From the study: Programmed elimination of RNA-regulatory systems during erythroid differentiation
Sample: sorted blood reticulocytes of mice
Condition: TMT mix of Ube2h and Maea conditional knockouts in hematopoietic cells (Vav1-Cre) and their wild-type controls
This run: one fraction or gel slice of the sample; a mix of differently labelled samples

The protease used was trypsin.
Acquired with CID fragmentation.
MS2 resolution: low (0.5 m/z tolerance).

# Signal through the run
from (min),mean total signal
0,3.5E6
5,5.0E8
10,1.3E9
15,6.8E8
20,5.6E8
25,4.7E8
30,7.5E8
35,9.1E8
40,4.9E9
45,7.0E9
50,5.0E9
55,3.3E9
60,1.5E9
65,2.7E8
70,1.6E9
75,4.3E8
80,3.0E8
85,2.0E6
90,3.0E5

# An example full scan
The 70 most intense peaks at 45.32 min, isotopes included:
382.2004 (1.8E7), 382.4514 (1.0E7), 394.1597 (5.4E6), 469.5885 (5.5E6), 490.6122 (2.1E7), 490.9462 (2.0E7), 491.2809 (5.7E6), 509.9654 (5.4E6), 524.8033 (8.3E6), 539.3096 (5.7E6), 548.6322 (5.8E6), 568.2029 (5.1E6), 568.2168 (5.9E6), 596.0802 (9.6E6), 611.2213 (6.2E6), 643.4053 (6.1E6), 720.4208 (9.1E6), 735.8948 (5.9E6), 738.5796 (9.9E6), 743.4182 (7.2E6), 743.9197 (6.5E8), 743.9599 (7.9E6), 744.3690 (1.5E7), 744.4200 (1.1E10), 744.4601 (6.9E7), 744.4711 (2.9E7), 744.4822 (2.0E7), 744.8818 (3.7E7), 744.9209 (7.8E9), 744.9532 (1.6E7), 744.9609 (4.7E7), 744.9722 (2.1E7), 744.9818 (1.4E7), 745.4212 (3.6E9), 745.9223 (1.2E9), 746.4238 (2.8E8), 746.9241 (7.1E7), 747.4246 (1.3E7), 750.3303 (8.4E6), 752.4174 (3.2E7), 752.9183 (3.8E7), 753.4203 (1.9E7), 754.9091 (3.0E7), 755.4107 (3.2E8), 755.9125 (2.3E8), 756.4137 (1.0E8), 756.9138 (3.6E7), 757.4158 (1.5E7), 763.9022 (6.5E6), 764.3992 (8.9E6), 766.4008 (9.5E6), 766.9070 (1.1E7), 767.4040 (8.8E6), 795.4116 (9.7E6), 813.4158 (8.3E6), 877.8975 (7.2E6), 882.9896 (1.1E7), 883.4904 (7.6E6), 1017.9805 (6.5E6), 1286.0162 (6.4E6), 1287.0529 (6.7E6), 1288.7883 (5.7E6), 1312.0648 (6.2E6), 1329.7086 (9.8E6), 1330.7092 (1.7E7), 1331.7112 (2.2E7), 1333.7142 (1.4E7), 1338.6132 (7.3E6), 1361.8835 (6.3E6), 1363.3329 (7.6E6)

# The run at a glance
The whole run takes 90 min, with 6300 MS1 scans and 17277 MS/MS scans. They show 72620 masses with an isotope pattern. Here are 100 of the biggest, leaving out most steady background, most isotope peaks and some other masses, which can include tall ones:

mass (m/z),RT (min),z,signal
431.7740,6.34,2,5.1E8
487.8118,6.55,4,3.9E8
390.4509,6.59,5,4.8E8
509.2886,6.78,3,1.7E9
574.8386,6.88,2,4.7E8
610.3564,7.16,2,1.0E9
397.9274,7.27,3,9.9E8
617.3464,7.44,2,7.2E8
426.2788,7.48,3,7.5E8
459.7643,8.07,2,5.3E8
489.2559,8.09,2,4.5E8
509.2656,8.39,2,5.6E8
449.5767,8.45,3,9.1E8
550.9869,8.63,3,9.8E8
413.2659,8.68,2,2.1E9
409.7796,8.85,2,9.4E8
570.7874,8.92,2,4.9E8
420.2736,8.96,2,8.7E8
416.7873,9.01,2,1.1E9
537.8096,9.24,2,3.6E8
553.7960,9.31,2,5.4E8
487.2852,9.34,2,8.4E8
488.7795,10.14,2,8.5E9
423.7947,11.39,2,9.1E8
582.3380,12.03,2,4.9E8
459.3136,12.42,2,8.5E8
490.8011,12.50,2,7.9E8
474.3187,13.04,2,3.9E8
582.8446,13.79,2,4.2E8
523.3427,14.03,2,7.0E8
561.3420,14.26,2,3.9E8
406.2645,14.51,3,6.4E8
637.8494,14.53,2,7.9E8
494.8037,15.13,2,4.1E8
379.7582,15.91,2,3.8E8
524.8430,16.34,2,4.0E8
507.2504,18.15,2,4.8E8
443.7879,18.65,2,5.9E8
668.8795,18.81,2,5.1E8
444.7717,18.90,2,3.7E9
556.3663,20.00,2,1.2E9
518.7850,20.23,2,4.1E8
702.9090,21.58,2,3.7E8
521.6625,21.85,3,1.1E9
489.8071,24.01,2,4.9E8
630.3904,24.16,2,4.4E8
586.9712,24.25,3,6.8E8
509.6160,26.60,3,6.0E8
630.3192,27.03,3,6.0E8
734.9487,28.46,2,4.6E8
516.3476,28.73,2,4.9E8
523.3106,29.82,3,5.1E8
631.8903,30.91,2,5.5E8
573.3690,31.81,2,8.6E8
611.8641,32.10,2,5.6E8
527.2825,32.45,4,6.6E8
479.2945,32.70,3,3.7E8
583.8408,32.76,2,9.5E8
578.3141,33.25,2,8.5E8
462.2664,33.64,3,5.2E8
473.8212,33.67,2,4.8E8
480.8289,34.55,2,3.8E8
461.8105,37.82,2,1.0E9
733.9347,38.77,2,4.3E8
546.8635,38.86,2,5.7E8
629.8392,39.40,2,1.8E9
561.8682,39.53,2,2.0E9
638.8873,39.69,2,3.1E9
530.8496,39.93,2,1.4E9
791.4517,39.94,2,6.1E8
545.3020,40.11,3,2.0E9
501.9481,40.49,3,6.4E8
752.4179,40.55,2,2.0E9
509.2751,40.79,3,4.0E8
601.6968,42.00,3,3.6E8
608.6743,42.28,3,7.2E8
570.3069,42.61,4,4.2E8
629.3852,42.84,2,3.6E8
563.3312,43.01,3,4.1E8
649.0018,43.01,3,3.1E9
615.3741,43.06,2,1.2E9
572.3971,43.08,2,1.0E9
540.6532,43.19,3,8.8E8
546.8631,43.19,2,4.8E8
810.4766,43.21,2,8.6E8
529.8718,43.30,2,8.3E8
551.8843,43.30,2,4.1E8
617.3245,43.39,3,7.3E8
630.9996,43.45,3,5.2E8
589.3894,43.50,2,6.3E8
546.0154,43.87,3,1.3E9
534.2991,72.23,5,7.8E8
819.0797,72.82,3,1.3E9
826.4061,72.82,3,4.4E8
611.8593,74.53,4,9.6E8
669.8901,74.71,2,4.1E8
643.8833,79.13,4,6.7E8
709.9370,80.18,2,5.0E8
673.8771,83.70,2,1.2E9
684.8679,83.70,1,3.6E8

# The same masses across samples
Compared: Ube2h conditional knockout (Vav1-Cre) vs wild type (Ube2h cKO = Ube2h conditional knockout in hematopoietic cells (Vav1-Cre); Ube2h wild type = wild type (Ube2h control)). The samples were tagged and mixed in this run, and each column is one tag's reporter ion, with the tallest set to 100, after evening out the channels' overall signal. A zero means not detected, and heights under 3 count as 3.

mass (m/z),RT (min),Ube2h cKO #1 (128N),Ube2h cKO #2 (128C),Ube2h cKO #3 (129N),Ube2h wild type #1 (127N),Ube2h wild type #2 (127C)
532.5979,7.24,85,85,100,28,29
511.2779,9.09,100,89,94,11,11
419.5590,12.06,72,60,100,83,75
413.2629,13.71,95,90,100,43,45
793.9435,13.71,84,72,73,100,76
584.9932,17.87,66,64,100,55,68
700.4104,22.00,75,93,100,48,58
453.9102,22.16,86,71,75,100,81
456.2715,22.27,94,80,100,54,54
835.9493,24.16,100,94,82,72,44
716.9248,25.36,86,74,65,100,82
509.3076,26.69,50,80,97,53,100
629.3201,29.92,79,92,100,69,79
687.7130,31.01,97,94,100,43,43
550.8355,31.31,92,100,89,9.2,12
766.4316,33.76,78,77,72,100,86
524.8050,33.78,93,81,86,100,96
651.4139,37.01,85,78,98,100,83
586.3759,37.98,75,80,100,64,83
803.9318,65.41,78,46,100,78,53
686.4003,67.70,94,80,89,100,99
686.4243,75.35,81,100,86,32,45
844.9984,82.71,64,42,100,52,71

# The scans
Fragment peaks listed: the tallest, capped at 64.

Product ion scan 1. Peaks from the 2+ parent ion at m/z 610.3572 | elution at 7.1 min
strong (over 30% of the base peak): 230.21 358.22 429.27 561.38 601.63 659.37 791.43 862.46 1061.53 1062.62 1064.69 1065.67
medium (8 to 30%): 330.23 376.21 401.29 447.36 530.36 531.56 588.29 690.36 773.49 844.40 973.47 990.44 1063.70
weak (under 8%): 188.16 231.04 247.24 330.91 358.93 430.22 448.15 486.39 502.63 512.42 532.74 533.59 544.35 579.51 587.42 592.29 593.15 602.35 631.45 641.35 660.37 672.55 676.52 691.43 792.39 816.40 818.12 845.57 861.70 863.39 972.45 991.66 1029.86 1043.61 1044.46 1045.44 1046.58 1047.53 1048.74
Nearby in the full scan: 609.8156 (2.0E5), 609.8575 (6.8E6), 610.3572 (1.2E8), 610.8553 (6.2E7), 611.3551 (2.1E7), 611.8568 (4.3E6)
Peptide call: [+229.1629]-QATENAK[+229.1629] (confident, 99%)
Source protein: Elongation factor 1-gamma (Eef1g, Q9D8N0)
Fragment ions: 330.23: a1 | 358.22: b1 | 376.21: y1 | 401.29: a2 | 429.27: b2 | 447.36: y2 | 530.36: b3 | 544.35: y3-NH3 | 561.38: y3 | 601.63: precursor-H2O^2 | 631.45: a4 | 641.35: b4-H2O | 659.37: b4 | 660.37: b4 isotope | 690.36: y4 | 691.43: y4 isotope | 773.49: b5 | 791.43: y5 | 792.39: y5 isotope | 816.40: a6 | 844.40: b6 | 845.57: b6 isotope | 862.46: y6 | 863.39: y6 isotope

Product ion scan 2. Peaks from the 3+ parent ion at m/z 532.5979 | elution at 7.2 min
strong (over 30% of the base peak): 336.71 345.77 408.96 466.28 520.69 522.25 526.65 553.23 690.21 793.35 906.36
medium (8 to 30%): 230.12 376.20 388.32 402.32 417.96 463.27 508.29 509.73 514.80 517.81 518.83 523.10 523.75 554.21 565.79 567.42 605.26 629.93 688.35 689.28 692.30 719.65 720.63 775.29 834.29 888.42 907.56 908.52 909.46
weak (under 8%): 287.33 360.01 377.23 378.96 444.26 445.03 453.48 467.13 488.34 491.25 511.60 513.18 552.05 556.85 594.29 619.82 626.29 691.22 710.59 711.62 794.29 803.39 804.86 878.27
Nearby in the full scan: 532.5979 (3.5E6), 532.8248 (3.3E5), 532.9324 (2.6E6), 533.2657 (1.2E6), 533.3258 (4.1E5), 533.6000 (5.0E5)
Peptide call: [+229.1629]-QC[+57.0215]SSTLHSGAYR (confident, 99%)
Source protein: MICAL-like protein 2 (Micall2, Q3TN34)
Fragment ions: 345.77: y6^2 | 402.32: y7^2 | 408.96: y3 | 466.28: y4 | 467.13: y4 isotope | 522.25: b7^2 | 526.65: precursor-H2O^3 | 553.23: y5 | 554.21: y5 isotope | 565.79: b8^2 | 594.29: b9^2 | 605.26: b3 | 619.82: y11^2 | 629.93: b10^2 | 690.21: y6 | 691.22: y6 isotope | 692.30: b4 | 775.29: b5-H2O | 793.35: b5 | 794.29: b5 isotope | 803.39: y7 | 906.36: b6 | 907.56: b6 isotope

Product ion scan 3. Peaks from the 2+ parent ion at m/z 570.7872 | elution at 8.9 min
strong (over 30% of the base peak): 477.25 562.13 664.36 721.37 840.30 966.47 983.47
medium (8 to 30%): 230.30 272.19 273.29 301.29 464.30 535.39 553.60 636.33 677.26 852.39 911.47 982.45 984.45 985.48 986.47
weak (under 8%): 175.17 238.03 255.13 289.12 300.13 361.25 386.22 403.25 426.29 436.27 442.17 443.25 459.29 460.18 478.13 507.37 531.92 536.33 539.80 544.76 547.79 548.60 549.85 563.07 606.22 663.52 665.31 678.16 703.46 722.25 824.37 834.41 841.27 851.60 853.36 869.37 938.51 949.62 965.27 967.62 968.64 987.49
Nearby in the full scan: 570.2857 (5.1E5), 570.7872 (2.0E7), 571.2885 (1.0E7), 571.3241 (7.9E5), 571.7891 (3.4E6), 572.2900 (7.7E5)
Peptide call: [+229.1629]-AYAEGMNR (confident, 99%)
Source protein: Citrate synthase, mitochondrial (Cs, Q9CZU6)
Fragment ions: 175.17: y1 | 272.19: y2-NH3 | 273.29: a1 | 301.29: b1 | 436.27: a2 | 460.18: y4-NH3 | 464.30: b2 | 477.25: y4 | 478.13: y4 isotope | 507.37: a3 | 535.39: b3 | 536.33: b3 isotope | 562.13: precursor-H2O^2 | 606.22: y5 | 636.33: a4 | 664.36: b4 | 665.31: b4 isotope | 677.26: y6 | 678.16: y6 isotope | 703.46: b5-H2O | 721.37: b5 | 722.25: b5 isotope | 834.41: b6-H2O | 840.30: y7 | 841.27: y7 isotope | 852.39: b6 | 853.36: b6 isotope | 938.51: a7 | 966.47: b7 | 967.62: b7 isotope

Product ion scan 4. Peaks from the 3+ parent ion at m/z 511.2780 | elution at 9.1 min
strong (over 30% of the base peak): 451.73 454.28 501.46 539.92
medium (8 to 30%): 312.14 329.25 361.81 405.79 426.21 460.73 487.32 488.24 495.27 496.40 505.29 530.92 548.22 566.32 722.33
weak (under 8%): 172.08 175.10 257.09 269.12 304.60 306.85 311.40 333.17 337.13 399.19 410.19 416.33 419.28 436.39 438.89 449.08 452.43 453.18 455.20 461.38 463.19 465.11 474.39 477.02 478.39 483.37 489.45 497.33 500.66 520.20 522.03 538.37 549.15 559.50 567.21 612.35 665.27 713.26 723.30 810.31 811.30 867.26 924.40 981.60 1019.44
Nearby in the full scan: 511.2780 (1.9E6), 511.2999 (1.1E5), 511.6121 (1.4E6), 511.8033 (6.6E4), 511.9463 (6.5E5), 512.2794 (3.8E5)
Peptide call: [+229.1629]-SHPGGGPTVPSPGR (confident, 99%)
Source protein: Tensin-1 (Tns1, E9Q0S6)
Fragment ions: 175.10: y1 | 306.85: y6^2 | 312.14: y3-NH3 | 329.25: y3 | 333.17: b5^2 | 361.81: b6^2 | 405.79: y8^2 | 410.19: b7^2 | 416.33: y4 | 426.21: a2 | 451.73: b8-H2O^2 | 454.28: b2 | 455.20: b2 isotope | 460.73: b8^2 | 495.27: y5-H2O | 501.46: b9-H2O^2 | 505.29: precursor-H2O^3 | 530.92: y12-H2O^2 | 539.92: y12^2 | 612.35: y6 | 665.27: b5 | 713.26: y7 | 722.33: b6 | 723.30: b6 isotope | 810.31: y8 | 811.30: y8 isotope | 924.40: y10 | 981.60: y11

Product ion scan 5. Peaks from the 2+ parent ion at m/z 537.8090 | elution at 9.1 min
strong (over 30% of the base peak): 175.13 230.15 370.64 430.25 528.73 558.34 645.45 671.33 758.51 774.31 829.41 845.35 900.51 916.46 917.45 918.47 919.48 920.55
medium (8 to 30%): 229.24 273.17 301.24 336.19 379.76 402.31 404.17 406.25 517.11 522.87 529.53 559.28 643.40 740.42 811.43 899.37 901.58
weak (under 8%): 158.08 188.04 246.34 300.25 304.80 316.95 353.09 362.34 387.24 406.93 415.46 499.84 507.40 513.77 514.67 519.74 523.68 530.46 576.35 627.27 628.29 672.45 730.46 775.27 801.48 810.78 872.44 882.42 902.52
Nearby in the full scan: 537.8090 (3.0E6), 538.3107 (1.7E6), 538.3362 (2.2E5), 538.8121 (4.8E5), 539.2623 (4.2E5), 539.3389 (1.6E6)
Peptide call: [+229.1629]-AEQLSAAR (confident, 99%)
Source protein: Spectrin beta chain, erythrocytic (Sptb, P15508)
Fragment ions: 158.08: y1-NH3 | 175.13: y1 | 229.24: y2-NH3 | 246.34: y2 | 273.17: a1 | 300.25: y3-NH3 | 301.24: b1 | 387.24: y4-NH3 | 402.31: a2 | 404.17: y4 | 430.25: b2 | 517.11: y5 | 528.73: precursor-H2O^2 | 558.34: b3 | 559.28: b3 isotope | 627.27: y6-H2O | 628.29: y6-NH3 | 643.40: a4 | 645.45: y6 | 671.33: b4 | 672.45: b4 isotope | 730.46: a5 | 740.42: b5-H2O | 758.51: b5 | 774.31: y7 | 775.27: y7 isotope | 801.48: a6 | 811.43: b6-H2O | 829.41: b6 | 882.42: b7-H2O | 900.51: b7 | 901.58: b7 isotope

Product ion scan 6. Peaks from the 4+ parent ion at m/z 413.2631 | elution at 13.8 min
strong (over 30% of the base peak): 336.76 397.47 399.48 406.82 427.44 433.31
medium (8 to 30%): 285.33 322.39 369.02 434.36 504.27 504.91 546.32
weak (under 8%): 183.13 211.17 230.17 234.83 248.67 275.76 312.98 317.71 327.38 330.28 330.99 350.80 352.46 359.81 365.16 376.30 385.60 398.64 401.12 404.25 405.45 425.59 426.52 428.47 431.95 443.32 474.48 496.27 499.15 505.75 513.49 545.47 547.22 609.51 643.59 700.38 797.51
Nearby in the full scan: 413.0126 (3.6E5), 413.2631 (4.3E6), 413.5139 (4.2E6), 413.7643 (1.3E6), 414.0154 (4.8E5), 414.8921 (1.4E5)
Peptide call: [+229.1629]-EHK[+229.1629]PGPIGK[+229.1629] (confident, 99%)
Source protein: Protein PRRC2C (Prrc2c, Q3TLH4)
Fragment ions: 248.67: b2^2 | 322.39: y4^2 | 336.76: b5^3 | 350.80: y5^2 | 369.02: b6^3 | 376.30: y1 | 399.48: y6^2 | 406.82: b7^3 | 427.44: b3^2 | 433.31: y2 | 434.36: y2 isotope | 496.27: b2 | 504.27: b5^2 | 546.32: y3 | 547.22: y3 isotope | 643.59: y4 | 797.51: y6

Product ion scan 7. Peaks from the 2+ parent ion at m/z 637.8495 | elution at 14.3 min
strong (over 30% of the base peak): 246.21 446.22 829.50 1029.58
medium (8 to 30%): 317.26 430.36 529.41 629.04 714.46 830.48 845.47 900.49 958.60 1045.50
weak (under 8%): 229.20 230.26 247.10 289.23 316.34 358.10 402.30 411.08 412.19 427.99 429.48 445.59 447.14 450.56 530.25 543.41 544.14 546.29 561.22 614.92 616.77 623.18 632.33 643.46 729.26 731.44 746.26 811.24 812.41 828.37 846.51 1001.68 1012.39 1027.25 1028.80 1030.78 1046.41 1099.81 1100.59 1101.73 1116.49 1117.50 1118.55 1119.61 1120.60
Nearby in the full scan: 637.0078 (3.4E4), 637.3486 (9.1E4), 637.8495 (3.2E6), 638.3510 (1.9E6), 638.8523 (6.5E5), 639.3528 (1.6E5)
Peptide call: K[+229.1629]AVDEGAEAR (unlikely, 25%) or [+229.1629]-KAVDEGAEAR (unlikely, 5%) or none of these (likely, 70%)
Source protein: Fidgetin-like protein 2 (Fignl2, J3QK54), if the peptide is right
Fragment ions under the best match: 229.20: y2-NH3 | 246.21: y2 | 429.48: b2 | 446.22: y4 | 447.14: y4 isotope | 629.04: precursor-H2O^2 | 643.46: b4 | 812.41: b6-NH3 | 829.50: b6 | 830.48: b6 isotope | 900.49: b7 | 1029.58: b8 | 1030.78: b8 isotope | 1100.59: b9 | 1101.73: b9 isotope

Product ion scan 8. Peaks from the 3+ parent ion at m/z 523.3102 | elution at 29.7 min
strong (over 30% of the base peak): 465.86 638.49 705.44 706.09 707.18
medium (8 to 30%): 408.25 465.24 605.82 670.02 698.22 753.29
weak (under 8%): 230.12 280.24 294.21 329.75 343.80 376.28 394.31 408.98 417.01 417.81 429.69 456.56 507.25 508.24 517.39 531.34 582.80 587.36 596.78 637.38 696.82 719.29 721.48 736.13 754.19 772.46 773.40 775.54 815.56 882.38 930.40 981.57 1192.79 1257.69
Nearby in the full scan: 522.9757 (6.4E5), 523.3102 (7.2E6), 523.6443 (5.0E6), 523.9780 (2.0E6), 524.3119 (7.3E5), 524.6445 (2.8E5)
Peptide call: [+229.1629]-K[+229.1629]VEDMMK[+229.1629] (confident, 99%)
Source protein: Elongation factor 2 (Eef2, P58252)
Fragment ions: 294.21: b1^2 | 343.80: b2^2 | 376.28: y1 | 408.25: b3^2 | 465.86: b4^2 | 507.25: y2 | 508.24: y2 isotope | 517.39: precursor-H2O^3 | 531.34: b5^2 | 587.36: b1 | 596.78: b6^2 | 638.49: y3 | 753.29: y4 | 754.19: y4 isotope | 882.38: y5 | 930.40: b4 | 981.57: y6

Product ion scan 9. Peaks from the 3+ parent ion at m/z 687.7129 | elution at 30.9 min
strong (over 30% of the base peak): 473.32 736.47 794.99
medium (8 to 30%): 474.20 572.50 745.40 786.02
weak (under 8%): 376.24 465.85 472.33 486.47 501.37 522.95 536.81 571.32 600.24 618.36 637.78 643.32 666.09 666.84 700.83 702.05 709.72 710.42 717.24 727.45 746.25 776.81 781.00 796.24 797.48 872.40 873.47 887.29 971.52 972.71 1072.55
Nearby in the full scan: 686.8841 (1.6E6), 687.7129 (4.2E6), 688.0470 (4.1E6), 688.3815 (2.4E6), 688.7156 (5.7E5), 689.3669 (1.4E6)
Peptide call: [+229.1629]-GQESAGIVTSDGSAVPK[+229.1629] (confident, 99%)
Source protein: Amidophosphoribosyltransferase (Ppat, Q8CIH9)
Fragment ions: 473.32: y2 | 474.20: y2 isotope | 571.32: b10-H2O^2 | 572.50: y3 | 666.84: b12^2 | 700.83: b13-H2O^2 | 736.47: b14-H2O^2 | 745.40: b14^2 | 786.02: b15-H2O^2 | 794.99: b15^2 | 872.40: b7 | 873.47: b7 isotope | 971.52: b8 | 972.71: b8 isotope | 1072.55: b9

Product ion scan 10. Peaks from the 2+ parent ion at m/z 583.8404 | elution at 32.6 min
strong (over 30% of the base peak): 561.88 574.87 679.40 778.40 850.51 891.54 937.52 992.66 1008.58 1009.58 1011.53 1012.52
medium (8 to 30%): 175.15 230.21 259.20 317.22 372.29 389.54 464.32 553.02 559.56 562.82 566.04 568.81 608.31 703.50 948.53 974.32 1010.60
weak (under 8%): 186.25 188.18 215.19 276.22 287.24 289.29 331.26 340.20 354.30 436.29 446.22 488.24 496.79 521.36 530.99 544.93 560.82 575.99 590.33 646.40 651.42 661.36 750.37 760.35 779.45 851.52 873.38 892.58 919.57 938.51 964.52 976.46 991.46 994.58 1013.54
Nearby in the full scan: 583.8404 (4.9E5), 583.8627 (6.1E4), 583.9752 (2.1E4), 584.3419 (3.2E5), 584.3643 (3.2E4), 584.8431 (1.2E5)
Peptide call: [+229.1629]-SFGSAVLTR (confident, 99%)
Source protein: Aquaporin-1 (Aqp1, Q02013)
Fragment ions: 175.15: y1 | 259.20: y2-NH3 | 276.22: y2 | 289.29: a1 | 317.22: b1 | 372.29: y3-NH3 | 436.29: a2 | 446.22: b2-H2O | 464.32: b2 | 521.36: b3 | 559.56: y5 | 574.87: precursor-H2O^2 | 590.33: b4-H2O | 608.31: b4 | 646.40: y6 | 651.42: a5 | 661.36: b5-H2O | 679.40: b5 | 703.50: y7 | 760.35: b6-H2O | 778.40: b6 | 779.45: b6 isotope | 850.51: y8 | 851.52: y8 isotope | 891.54: b7 | 892.58: b7 isotope | 992.66: b8

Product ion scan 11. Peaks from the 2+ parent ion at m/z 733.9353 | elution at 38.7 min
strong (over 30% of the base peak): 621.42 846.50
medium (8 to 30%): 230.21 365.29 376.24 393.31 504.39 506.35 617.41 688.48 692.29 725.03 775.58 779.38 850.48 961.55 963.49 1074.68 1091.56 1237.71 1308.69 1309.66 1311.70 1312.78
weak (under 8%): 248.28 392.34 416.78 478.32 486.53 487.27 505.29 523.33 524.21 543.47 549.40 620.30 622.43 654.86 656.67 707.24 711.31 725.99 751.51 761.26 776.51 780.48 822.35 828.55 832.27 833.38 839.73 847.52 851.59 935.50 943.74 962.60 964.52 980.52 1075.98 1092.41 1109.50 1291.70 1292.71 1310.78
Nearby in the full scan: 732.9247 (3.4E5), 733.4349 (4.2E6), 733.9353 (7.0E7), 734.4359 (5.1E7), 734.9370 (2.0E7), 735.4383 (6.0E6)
Peptide call: [+229.1629]-TGDIYAIQK[+229.1629] (confident, 99%)
Source protein: Cadherin-19 (CDH19, Q9H159, Homo sapiens)
Fragment ions: 376.24: y1 | 487.27: y2-NH3 | 504.39: y2 | 505.29: y2 isotope | 617.41: y3 | 688.48: y4 | 725.03: precursor-H2O^2 | 761.26: b5-H2O | 779.38: b5 | 780.48: b5 isotope | 822.35: a6 | 850.48: b6 | 935.50: a7 | 963.49: b7 | 1091.56: b8 | 1092.41: b8 isotope

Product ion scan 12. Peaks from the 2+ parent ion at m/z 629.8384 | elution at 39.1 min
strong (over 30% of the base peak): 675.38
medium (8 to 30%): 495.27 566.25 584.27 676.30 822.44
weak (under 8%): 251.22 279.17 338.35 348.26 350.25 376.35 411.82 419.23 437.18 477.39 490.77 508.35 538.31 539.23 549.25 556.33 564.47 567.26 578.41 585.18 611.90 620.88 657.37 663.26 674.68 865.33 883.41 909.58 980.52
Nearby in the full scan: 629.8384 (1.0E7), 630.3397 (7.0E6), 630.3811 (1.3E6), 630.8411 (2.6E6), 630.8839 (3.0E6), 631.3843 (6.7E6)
Peptide call: MFASFPTTK[+229.1629] (confident, 99%)
Source protein: Hemoglobin subunit alpha (Hba, P01942) (or a close relative)
Fragment ions: 251.22: a2 | 279.17: b2 | 338.35: y4^2 | 350.25: b3 | 376.35: y1 | 411.82: y5^2 | 419.23: b4-H2O | 437.18: b4 | 477.39: y2 | 490.77: y7^2 | 556.33: a5 | 566.25: b5-H2O | 578.41: y3 | 584.27: b5 | 585.18: b5 isotope | 620.88: precursor-H2O^2 | 657.37: y4-H2O | 675.38: y4 | 676.30: y4 isotope | 822.44: y5 | 883.41: b8 | 909.58: y6 | 980.52: y7

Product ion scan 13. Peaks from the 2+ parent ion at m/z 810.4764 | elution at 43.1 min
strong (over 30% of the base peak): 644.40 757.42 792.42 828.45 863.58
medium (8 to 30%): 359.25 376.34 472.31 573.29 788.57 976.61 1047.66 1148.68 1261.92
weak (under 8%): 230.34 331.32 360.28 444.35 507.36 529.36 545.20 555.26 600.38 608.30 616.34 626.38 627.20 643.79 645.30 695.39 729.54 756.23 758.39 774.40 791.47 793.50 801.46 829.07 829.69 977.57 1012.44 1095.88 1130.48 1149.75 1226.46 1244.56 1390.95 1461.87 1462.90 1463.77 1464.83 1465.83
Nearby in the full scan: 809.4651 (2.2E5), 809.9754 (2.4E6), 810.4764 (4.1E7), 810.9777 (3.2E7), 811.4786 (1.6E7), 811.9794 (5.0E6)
Peptide call: [+229.1629]-EITALAPSTMK[+229.1629] (confident, 99%)
Source protein: Actin, cytoplasmic 2 (Actg1, P63260) (or a close relative)
Fragment ions: 331.32: a1 | 359.25: b1 | 360.28: b1 isotope | 376.34: y1 | 444.35: a2 | 472.31: b2 | 507.36: y2 | 555.26: b3-H2O | 573.29: b3 | 608.30: y3 | 616.34: a4 | 626.38: b4-H2O | 627.20: b4-H2O isotope | 644.40: b4 | 645.30: b4 isotope | 695.39: y4 | 729.54: a5 | 757.42: b5 | 758.39: b5 isotope | 774.40: y5-H2O | 792.42: y5 | 793.50: y5 isotope | 801.46: precursor-H2O^2 | 828.45: b6 | 863.58: y6 | 976.61: y7 | 977.57: y7 isotope | 1047.66: y8 | 1148.68: y9 | 1149.75: y9 isotope | 1244.56: b10 | 1261.92: y10

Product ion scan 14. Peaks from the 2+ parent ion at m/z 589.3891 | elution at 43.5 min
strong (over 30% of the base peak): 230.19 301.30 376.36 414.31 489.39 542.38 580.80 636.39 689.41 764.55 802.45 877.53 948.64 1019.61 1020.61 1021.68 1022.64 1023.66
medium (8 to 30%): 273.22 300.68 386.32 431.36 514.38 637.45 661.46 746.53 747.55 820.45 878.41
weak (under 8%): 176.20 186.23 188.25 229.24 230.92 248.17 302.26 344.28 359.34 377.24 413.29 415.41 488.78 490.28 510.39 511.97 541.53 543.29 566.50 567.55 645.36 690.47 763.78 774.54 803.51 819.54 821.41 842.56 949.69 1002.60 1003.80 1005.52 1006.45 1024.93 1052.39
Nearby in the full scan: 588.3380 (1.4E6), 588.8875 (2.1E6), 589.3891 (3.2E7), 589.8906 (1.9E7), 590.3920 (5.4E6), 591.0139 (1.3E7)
Peptide call: [+229.1629]-AIGAFLK[+229.1629] (probable, 95%)
Source protein: 4'-phosphopantetheine phosphatase (Pank4, Q80YV4)
Fragment ions: 273.22: a1 | 301.30: b1 | 376.36: y1 | 377.24: y1 isotope | 386.32: a2 | 414.31: b2 | 415.41: b2 isotope | 489.39: y2 | 490.28: y2 isotope | 514.38: a4 | 542.38: b4 | 543.29: b4 isotope | 580.80: precursor-H2O^2 | 636.39: y3 | 637.45: y3 isotope | 661.46: a5 | 689.41: b5 | 746.53: y5-H2O | 747.55: y5-NH3 | 764.55: y5 | 774.54: a6 | 802.45: b6 | 803.51: b6 isotope | 877.53: y6 | 878.41: y6 isotope

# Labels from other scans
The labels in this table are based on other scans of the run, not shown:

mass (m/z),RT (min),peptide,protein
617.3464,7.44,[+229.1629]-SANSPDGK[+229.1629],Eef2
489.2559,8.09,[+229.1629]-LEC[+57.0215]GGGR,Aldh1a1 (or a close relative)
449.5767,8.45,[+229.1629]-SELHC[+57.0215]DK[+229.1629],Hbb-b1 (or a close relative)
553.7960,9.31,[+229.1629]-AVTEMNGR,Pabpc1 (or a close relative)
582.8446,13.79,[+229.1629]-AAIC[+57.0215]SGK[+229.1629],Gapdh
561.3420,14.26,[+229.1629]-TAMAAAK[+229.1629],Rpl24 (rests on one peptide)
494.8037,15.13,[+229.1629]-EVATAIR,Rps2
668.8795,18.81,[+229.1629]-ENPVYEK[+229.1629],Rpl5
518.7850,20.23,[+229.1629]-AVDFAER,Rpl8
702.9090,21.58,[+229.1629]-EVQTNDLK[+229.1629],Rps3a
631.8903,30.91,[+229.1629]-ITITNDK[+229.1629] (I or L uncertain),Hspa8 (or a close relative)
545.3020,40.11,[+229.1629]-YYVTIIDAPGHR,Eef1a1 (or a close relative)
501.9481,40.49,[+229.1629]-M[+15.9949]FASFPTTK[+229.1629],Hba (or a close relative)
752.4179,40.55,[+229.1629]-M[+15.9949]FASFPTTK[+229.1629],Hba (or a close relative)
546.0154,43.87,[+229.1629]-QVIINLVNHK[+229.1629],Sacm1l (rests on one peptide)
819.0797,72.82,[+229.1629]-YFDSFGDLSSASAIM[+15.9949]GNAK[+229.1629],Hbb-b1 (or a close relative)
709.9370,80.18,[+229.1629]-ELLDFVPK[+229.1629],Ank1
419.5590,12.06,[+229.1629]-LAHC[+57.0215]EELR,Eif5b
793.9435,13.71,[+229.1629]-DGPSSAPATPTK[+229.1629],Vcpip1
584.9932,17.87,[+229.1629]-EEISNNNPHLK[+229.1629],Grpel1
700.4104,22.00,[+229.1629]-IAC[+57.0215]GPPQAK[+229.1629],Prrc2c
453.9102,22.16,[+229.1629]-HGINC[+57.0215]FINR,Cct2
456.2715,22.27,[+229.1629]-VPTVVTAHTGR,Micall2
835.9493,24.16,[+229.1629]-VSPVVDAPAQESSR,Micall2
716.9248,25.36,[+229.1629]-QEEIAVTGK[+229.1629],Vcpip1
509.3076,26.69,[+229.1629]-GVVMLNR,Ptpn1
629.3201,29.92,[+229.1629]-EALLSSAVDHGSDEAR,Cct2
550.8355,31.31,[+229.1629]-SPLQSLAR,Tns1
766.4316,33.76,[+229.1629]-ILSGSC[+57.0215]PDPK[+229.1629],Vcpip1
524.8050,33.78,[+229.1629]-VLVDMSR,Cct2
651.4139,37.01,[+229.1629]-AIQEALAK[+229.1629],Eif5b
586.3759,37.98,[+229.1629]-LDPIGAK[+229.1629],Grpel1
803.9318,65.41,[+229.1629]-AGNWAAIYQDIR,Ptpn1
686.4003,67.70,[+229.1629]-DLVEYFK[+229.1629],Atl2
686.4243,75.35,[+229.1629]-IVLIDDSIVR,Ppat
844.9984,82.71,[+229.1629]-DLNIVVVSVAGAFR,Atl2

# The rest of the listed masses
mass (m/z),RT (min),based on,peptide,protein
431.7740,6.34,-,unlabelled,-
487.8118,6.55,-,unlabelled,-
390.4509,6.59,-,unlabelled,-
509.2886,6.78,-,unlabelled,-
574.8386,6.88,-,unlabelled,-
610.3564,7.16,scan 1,[+229.1629]-QATENAK[+229.1629],Eef1g
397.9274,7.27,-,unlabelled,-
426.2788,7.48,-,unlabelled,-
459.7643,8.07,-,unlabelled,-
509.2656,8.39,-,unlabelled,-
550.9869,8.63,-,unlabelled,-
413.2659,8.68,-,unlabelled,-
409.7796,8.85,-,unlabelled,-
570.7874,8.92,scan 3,[+229.1629]-AYAEGMNR,Cs
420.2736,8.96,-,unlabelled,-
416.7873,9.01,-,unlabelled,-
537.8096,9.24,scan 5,[+229.1629]-AEQLSAAR,Sptb
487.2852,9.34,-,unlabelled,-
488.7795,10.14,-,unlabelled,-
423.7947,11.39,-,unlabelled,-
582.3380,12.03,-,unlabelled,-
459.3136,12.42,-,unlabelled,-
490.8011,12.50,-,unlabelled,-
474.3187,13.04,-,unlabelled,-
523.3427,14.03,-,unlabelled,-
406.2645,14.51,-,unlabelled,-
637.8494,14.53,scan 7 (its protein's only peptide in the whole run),K[+229.1629]AVDEGAEAR (only a guess),"Fignl2, if the peptide is right (rests on one peptide)"
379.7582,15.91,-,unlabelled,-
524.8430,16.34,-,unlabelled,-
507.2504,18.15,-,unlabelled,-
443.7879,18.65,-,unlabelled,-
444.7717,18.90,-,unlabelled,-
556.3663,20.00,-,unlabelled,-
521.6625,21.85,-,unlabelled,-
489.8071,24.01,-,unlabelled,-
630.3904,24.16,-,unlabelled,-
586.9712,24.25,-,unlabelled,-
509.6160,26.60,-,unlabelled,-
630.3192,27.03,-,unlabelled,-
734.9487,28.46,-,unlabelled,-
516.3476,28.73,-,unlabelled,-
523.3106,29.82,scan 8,[+229.1629]-K[+229.1629]VEDMMK[+229.1629],Eef2
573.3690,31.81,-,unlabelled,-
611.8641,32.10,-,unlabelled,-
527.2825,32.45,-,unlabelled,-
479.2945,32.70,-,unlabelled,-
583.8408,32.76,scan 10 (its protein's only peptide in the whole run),[+229.1629]-SFGSAVLTR,Aqp1 (rests on one peptide)
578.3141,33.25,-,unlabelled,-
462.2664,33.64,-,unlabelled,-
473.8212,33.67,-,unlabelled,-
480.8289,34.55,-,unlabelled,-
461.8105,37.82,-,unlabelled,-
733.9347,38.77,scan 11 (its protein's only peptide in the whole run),[+229.1629]-TGDIYAIQK[+229.1629],CDH19 (rests on one peptide)
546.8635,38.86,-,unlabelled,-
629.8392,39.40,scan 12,MFASFPTTK[+229.1629],Hba (or a close relative)
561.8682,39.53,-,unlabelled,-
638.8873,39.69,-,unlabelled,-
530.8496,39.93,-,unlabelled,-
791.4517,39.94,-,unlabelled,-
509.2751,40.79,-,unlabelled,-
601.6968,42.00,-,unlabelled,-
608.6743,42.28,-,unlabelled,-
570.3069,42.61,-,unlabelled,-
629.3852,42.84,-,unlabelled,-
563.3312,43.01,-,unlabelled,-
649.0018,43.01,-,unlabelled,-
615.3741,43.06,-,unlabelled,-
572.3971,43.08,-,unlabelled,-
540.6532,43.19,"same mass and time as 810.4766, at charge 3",[+229.1629]-EITALAPSTMK[+229.1629],Actg1 (or a close relative)
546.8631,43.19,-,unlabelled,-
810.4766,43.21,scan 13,[+229.1629]-EITALAPSTMK[+229.1629],Actg1 (or a close relative)
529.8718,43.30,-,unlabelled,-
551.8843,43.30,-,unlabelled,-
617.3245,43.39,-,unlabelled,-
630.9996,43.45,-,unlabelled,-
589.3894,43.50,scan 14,[+229.1629]-AIGAFLK[+229.1629],Pank4
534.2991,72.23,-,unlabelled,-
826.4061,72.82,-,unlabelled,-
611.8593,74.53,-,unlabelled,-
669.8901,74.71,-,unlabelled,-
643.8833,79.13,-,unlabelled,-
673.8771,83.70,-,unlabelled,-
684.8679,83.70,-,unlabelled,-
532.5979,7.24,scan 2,[+229.1629]-QC[+57.0215]SSTLHSGAYR,Micall2
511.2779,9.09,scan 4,[+229.1629]-SHPGGGPTVPSPGR,Tns1
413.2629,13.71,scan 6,[+229.1629]-EHK[+229.1629]PGPIGK[+229.1629],Prrc2c
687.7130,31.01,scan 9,[+229.1629]-GQESAGIVTSDGSAVPK[+229.1629],Ppat

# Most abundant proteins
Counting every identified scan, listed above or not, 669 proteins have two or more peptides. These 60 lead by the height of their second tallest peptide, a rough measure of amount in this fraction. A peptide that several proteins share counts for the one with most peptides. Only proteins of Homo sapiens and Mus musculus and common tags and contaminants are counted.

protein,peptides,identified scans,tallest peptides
"Hemoglobin subunit beta-1 (Hbb-b1, P02088)",27,69,1.3E9 9.1E8 3.1E8
"Elongation factor 2 (Eef2, P58252)",10,15,7.2E8 5.1E8 2.4E8
"Heat shock cognate 71 kDa protein (Hspa8, P63017)",6,10,5.5E8 3.9E8 2.2E7
"Small ribosomal subunit protein uS5 (Rps2, P25444)",4,5,4.1E8 2.1E8 7.6E6
"Spectrin beta chain, erythrocytic (Sptb, P15508)",16,23,3.6E8 1.8E8 1.1E8
"Stress-induced-phosphoprotein 1 (Stip1, Q60864)",4,7,1.7E8 1.6E8 1.0E6
"Eukaryotic translation initiation factor 3 subunit A (Eif3a, P23116)",7,8,1.6E8 1.5E8 1.7E7
"Hemoglobin subunit alpha (Hba, P01942)",12,87,2.0E9 1.4E8 7.7E7
"Band 3 anion transport protein (Slc4a1, P04919)",7,8,1.7E8 1.4E8 1.7E7
"Malate dehydrogenase, mitochondrial (Mdh2, P08249)",7,9,1.4E8 1.2E8 1.1E8
"Eukaryotic translation initiation factor 4 gamma 1 (Eif4g1, Q6NZJ6)",6,7,1.7E8 1.2E8 2.9E7
"Clathrin heavy chain 1 (Cltc, Q68FD5)",9,14,3.5E8 1.1E8 2.0E7
"Keratin, type I cytoskeletal 10 (KRT10, P13645, Homo sapiens), a common contaminant",8,11,2.7E8 1.0E8 4.0E7
"Polyadenylate-binding protein 1 (Pabpc1, P29341)",8,13,5.4E8 8.8E7 6.8E7
"Phospholipid hydroperoxide glutathione peroxidase GPX4 (Gpx4, O70325)",4,4,2.7E8 8.2E7 1.7E6
"T-complex protein 1 subunit beta (Cct2, P80314)",5,7,2.0E8 7.4E7 8.9E6
"Prohibitin-2 (Phb2, O35129)",4,5,8.0E7 7.4E7 1.4E6
"Large ribosomal subunit protein eL21 (Rpl21, O09167)",4,4,9.2E7 7.1E7 1.8E6
"Protease 1 (P15636, Achromobacter lyticus), a common contaminant",8,12,1.6E8 6.9E7 3.6E7
"Valine--tRNA ligase (Vars1, Q9Z1Q9)",10,11,1.3E8 6.9E7 6.5E7
"26S proteasome non-ATPase regulatory subunit 13 (Psmd13, Q9WVJ2)",3,5,1.1E8 6.7E7 5.4E6
"Large ribosomal subunit protein eL34 (Rpl34, Q9D1R9)",3,3,6.5E7 6.1E7 0
"Carbonic anhydrase 2 (Ca2, P00920)",6,8,6.7E7 6.0E7 7.3E6
"Peptidyl-prolyl cis-trans isomerase D (Ppid, Q9CR16)",3,3,1.3E8 6.0E7 4.4E5
"Fermitin family homolog 3 (Fermt3, Q8K1B8)",8,8,6.0E7 5.8E7 3.2E7
"Methionine aminopeptidase 2 (Metap2, O08663)",3,4,6.9E7 5.8E7 2.0E7
"Pyruvate kinase PKLR (Pklr, P53657)",5,5,2.5E8 5.6E7 2.0E6
"C-1-tetrahydrofolate synthase, cytoplasmic (Mthfd1, Q922D8)",8,12,2.0E8 5.1E7 2.5E7
"Carbonic anhydrase 1 (Ca1, P13634)",4,7,1.8E8 5.1E7 1.5E7
"Ankyrin-1 (Ank1, Q02357)",15,17,5.0E8 4.9E7 1.6E7
"Bifunctional glutamate/proline--tRNA ligase (Eprs1, Q8CGC7)",10,17,6.5E7 4.9E7 2.3E7
"V-type proton ATPase subunit B, brain isoform (Atp6v1b2, P62814)",4,6,6.7E7 4.6E7 1.6E6
"Actin-related protein 2/3 complex subunit 1A (Arpc1a, Q9R0Q6)",3,3,4.6E7 4.5E7 3.2E7
"(E3-independent) E2 ubiquitin-conjugating enzyme UBE2O (Ube2o, Q6ZPJ3)",9,11,4.8E7 4.4E7 1.1E7
"Tubulin beta-4B chain (Tubb4b, P68372)",6,9,6.1E7 4.3E7 2.3E7
"Chloride intracellular channel protein 1 (Clic1, Q9Z1Q5)",3,5,1.1E8 4.2E7 9.2E6
"Aspartate--tRNA ligase, cytoplasmic (Dars1, Q922B2)",6,7,2.8E8 4.1E7 8.7E6
"T-complex protein 1 subunit alpha (Tcp1, P11983)",6,6,1.0E8 4.1E7 9.7E6
"Keratin, type II cytoskeletal 1 (KRT1, P04264, Homo sapiens), a common contaminant",12,14,5.6E7 4.0E7 3.4E7
"Eukaryotic translation initiation factor 3 subunit B (Eif3b, Q8JZQ9)",4,7,8.5E7 4.0E7 7.0E6
"26S proteasome regulatory subunit 6B (Psmc4, P54775)",3,3,4.9E7 4.0E7 2.9E6
"Serine--tRNA ligase, cytoplasmic (Sars1, P26638)",6,7,4.1E7 3.9E7 3.2E7
"Phosphoenolpyruvate carboxykinase [GTP], mitochondrial (Pck2, Q8BH04)",6,8,3.8E7 3.8E7 3.4E7
"Spectrin alpha chain, erythrocytic 1 (Spta1, P08032)",19,22,5.5E7 3.7E7 2.3E7
"Ubiquitin carboxyl-terminal hydrolase 25 (Usp25, P57080)",5,7,1.1E8 3.7E7 1.9E7
"Peroxiredoxin-1 (Prdx1, P35700)",2,2,4.0E7 3.6E7
"DNA damage-binding protein 1 (Ddb1, Q3U1J4)",4,4,3.9E7 3.4E7 2.3E7
"GTPase-activating protein and VPS9 domain-containing protein 1 (Gapvd1, Q6PAR5)",3,3,4.2E7 3.4E7 3.9E6
"Large ribosomal subunit protein eL6 (Rpl6, P47911)",2,4,7.4E7 3.2E7
"Isoleucine--tRNA ligase, cytoplasmic (Iars1, Q8BU30)",4,5,1.6E8 3.1E7 1.3E7
"Stomatin (Stom, P54116)",2,3,4.1E7 3.1E7
"Large ribosomal subunit protein uL14 (Rpl23, P62830)",3,3,3.3E7 3.0E7 1.8E6
"26S proteasome regulatory subunit 8 (Psmc5, P62196)",2,5,2.9E7 2.9E7
"Mitogen-activated protein kinase 1 (Mapk1, P63085)",3,3,3.1E7 2.9E7 8.8E6
"Albumin (Alb, P07724)",6,8,6.7E7 2.8E7 6.7E6
"Elongation factor 1-gamma (Eef1g, Q9D8N0)",5,7,1.0E9 2.8E7 6.1E6
"Small ribosomal subunit protein uS9 (Rps16, P14131)",4,4,1.3E8 2.8E7 4.9E6
"Purine nucleoside phosphorylase (Pnp, P23492)",6,9,5.3E7 2.7E7 2.2E7
"Fructose-bisphosphate aldolase A (Aldoa, P05064)",8,8,5.1E7 2.7E7 7.6E6
"Proteasome inhibitor PI31 subunit (Psmf1, Q8BHL8)",2,3,3.9E7 2.7E7

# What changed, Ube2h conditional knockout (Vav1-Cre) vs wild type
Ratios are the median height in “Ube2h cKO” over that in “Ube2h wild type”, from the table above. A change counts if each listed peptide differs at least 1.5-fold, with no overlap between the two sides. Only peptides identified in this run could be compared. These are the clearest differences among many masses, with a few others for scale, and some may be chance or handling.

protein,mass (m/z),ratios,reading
"Tensin-1 (Tns1, E9Q0S6)","511.2779, 550.8355","8.5, 8.7",higher in Ube2h cKO
"Amidophosphoribosyltransferase (Ppat, Q8CIH9)","687.7130, 686.4243","2.3, 2.2",higher in Ube2h cKO
"Protein PRRC2C (Prrc2c, Q3TLH4)","413.2629, 700.4104","2.2, 1.8",higher in Ube2h cKO
"MICAL-like protein 2 (Micall2, Q3TN34)","532.5979, 456.2715, 835.9493","3, 1.7, 1.6",higher in Ube2h cKO
"Tyrosine-protein phosphatase non-receptor type 1 (Ptpn1, P35821)","803.9318, 509.3076","1.2, 1",no clear change
"GrpE protein homolog 1, mitochondrial (Grpel1, Q99LP6)","586.3759, 584.9932","1.1, 1.1",no clear change
"Atlastin-2 (Atl2, Q6PA06)","686.4003, 844.9984","0.89, 1",no clear change
"Eukaryotic translation initiation factor 5B (Eif5b, Q05D44)","651.4139, 419.5590","0.93, 0.91",no clear change
"T-complex protein 1 subunit beta (Cct2, P80314)","524.8050, 629.3201, 453.9102","0.88, 1.2, 0.83",no clear change
"Deubiquitinating protein VCPIP1 (Vcpip1, Q8CDG3)","766.4316, 716.9248, 793.9435","0.83, 0.81, 0.83",no clear change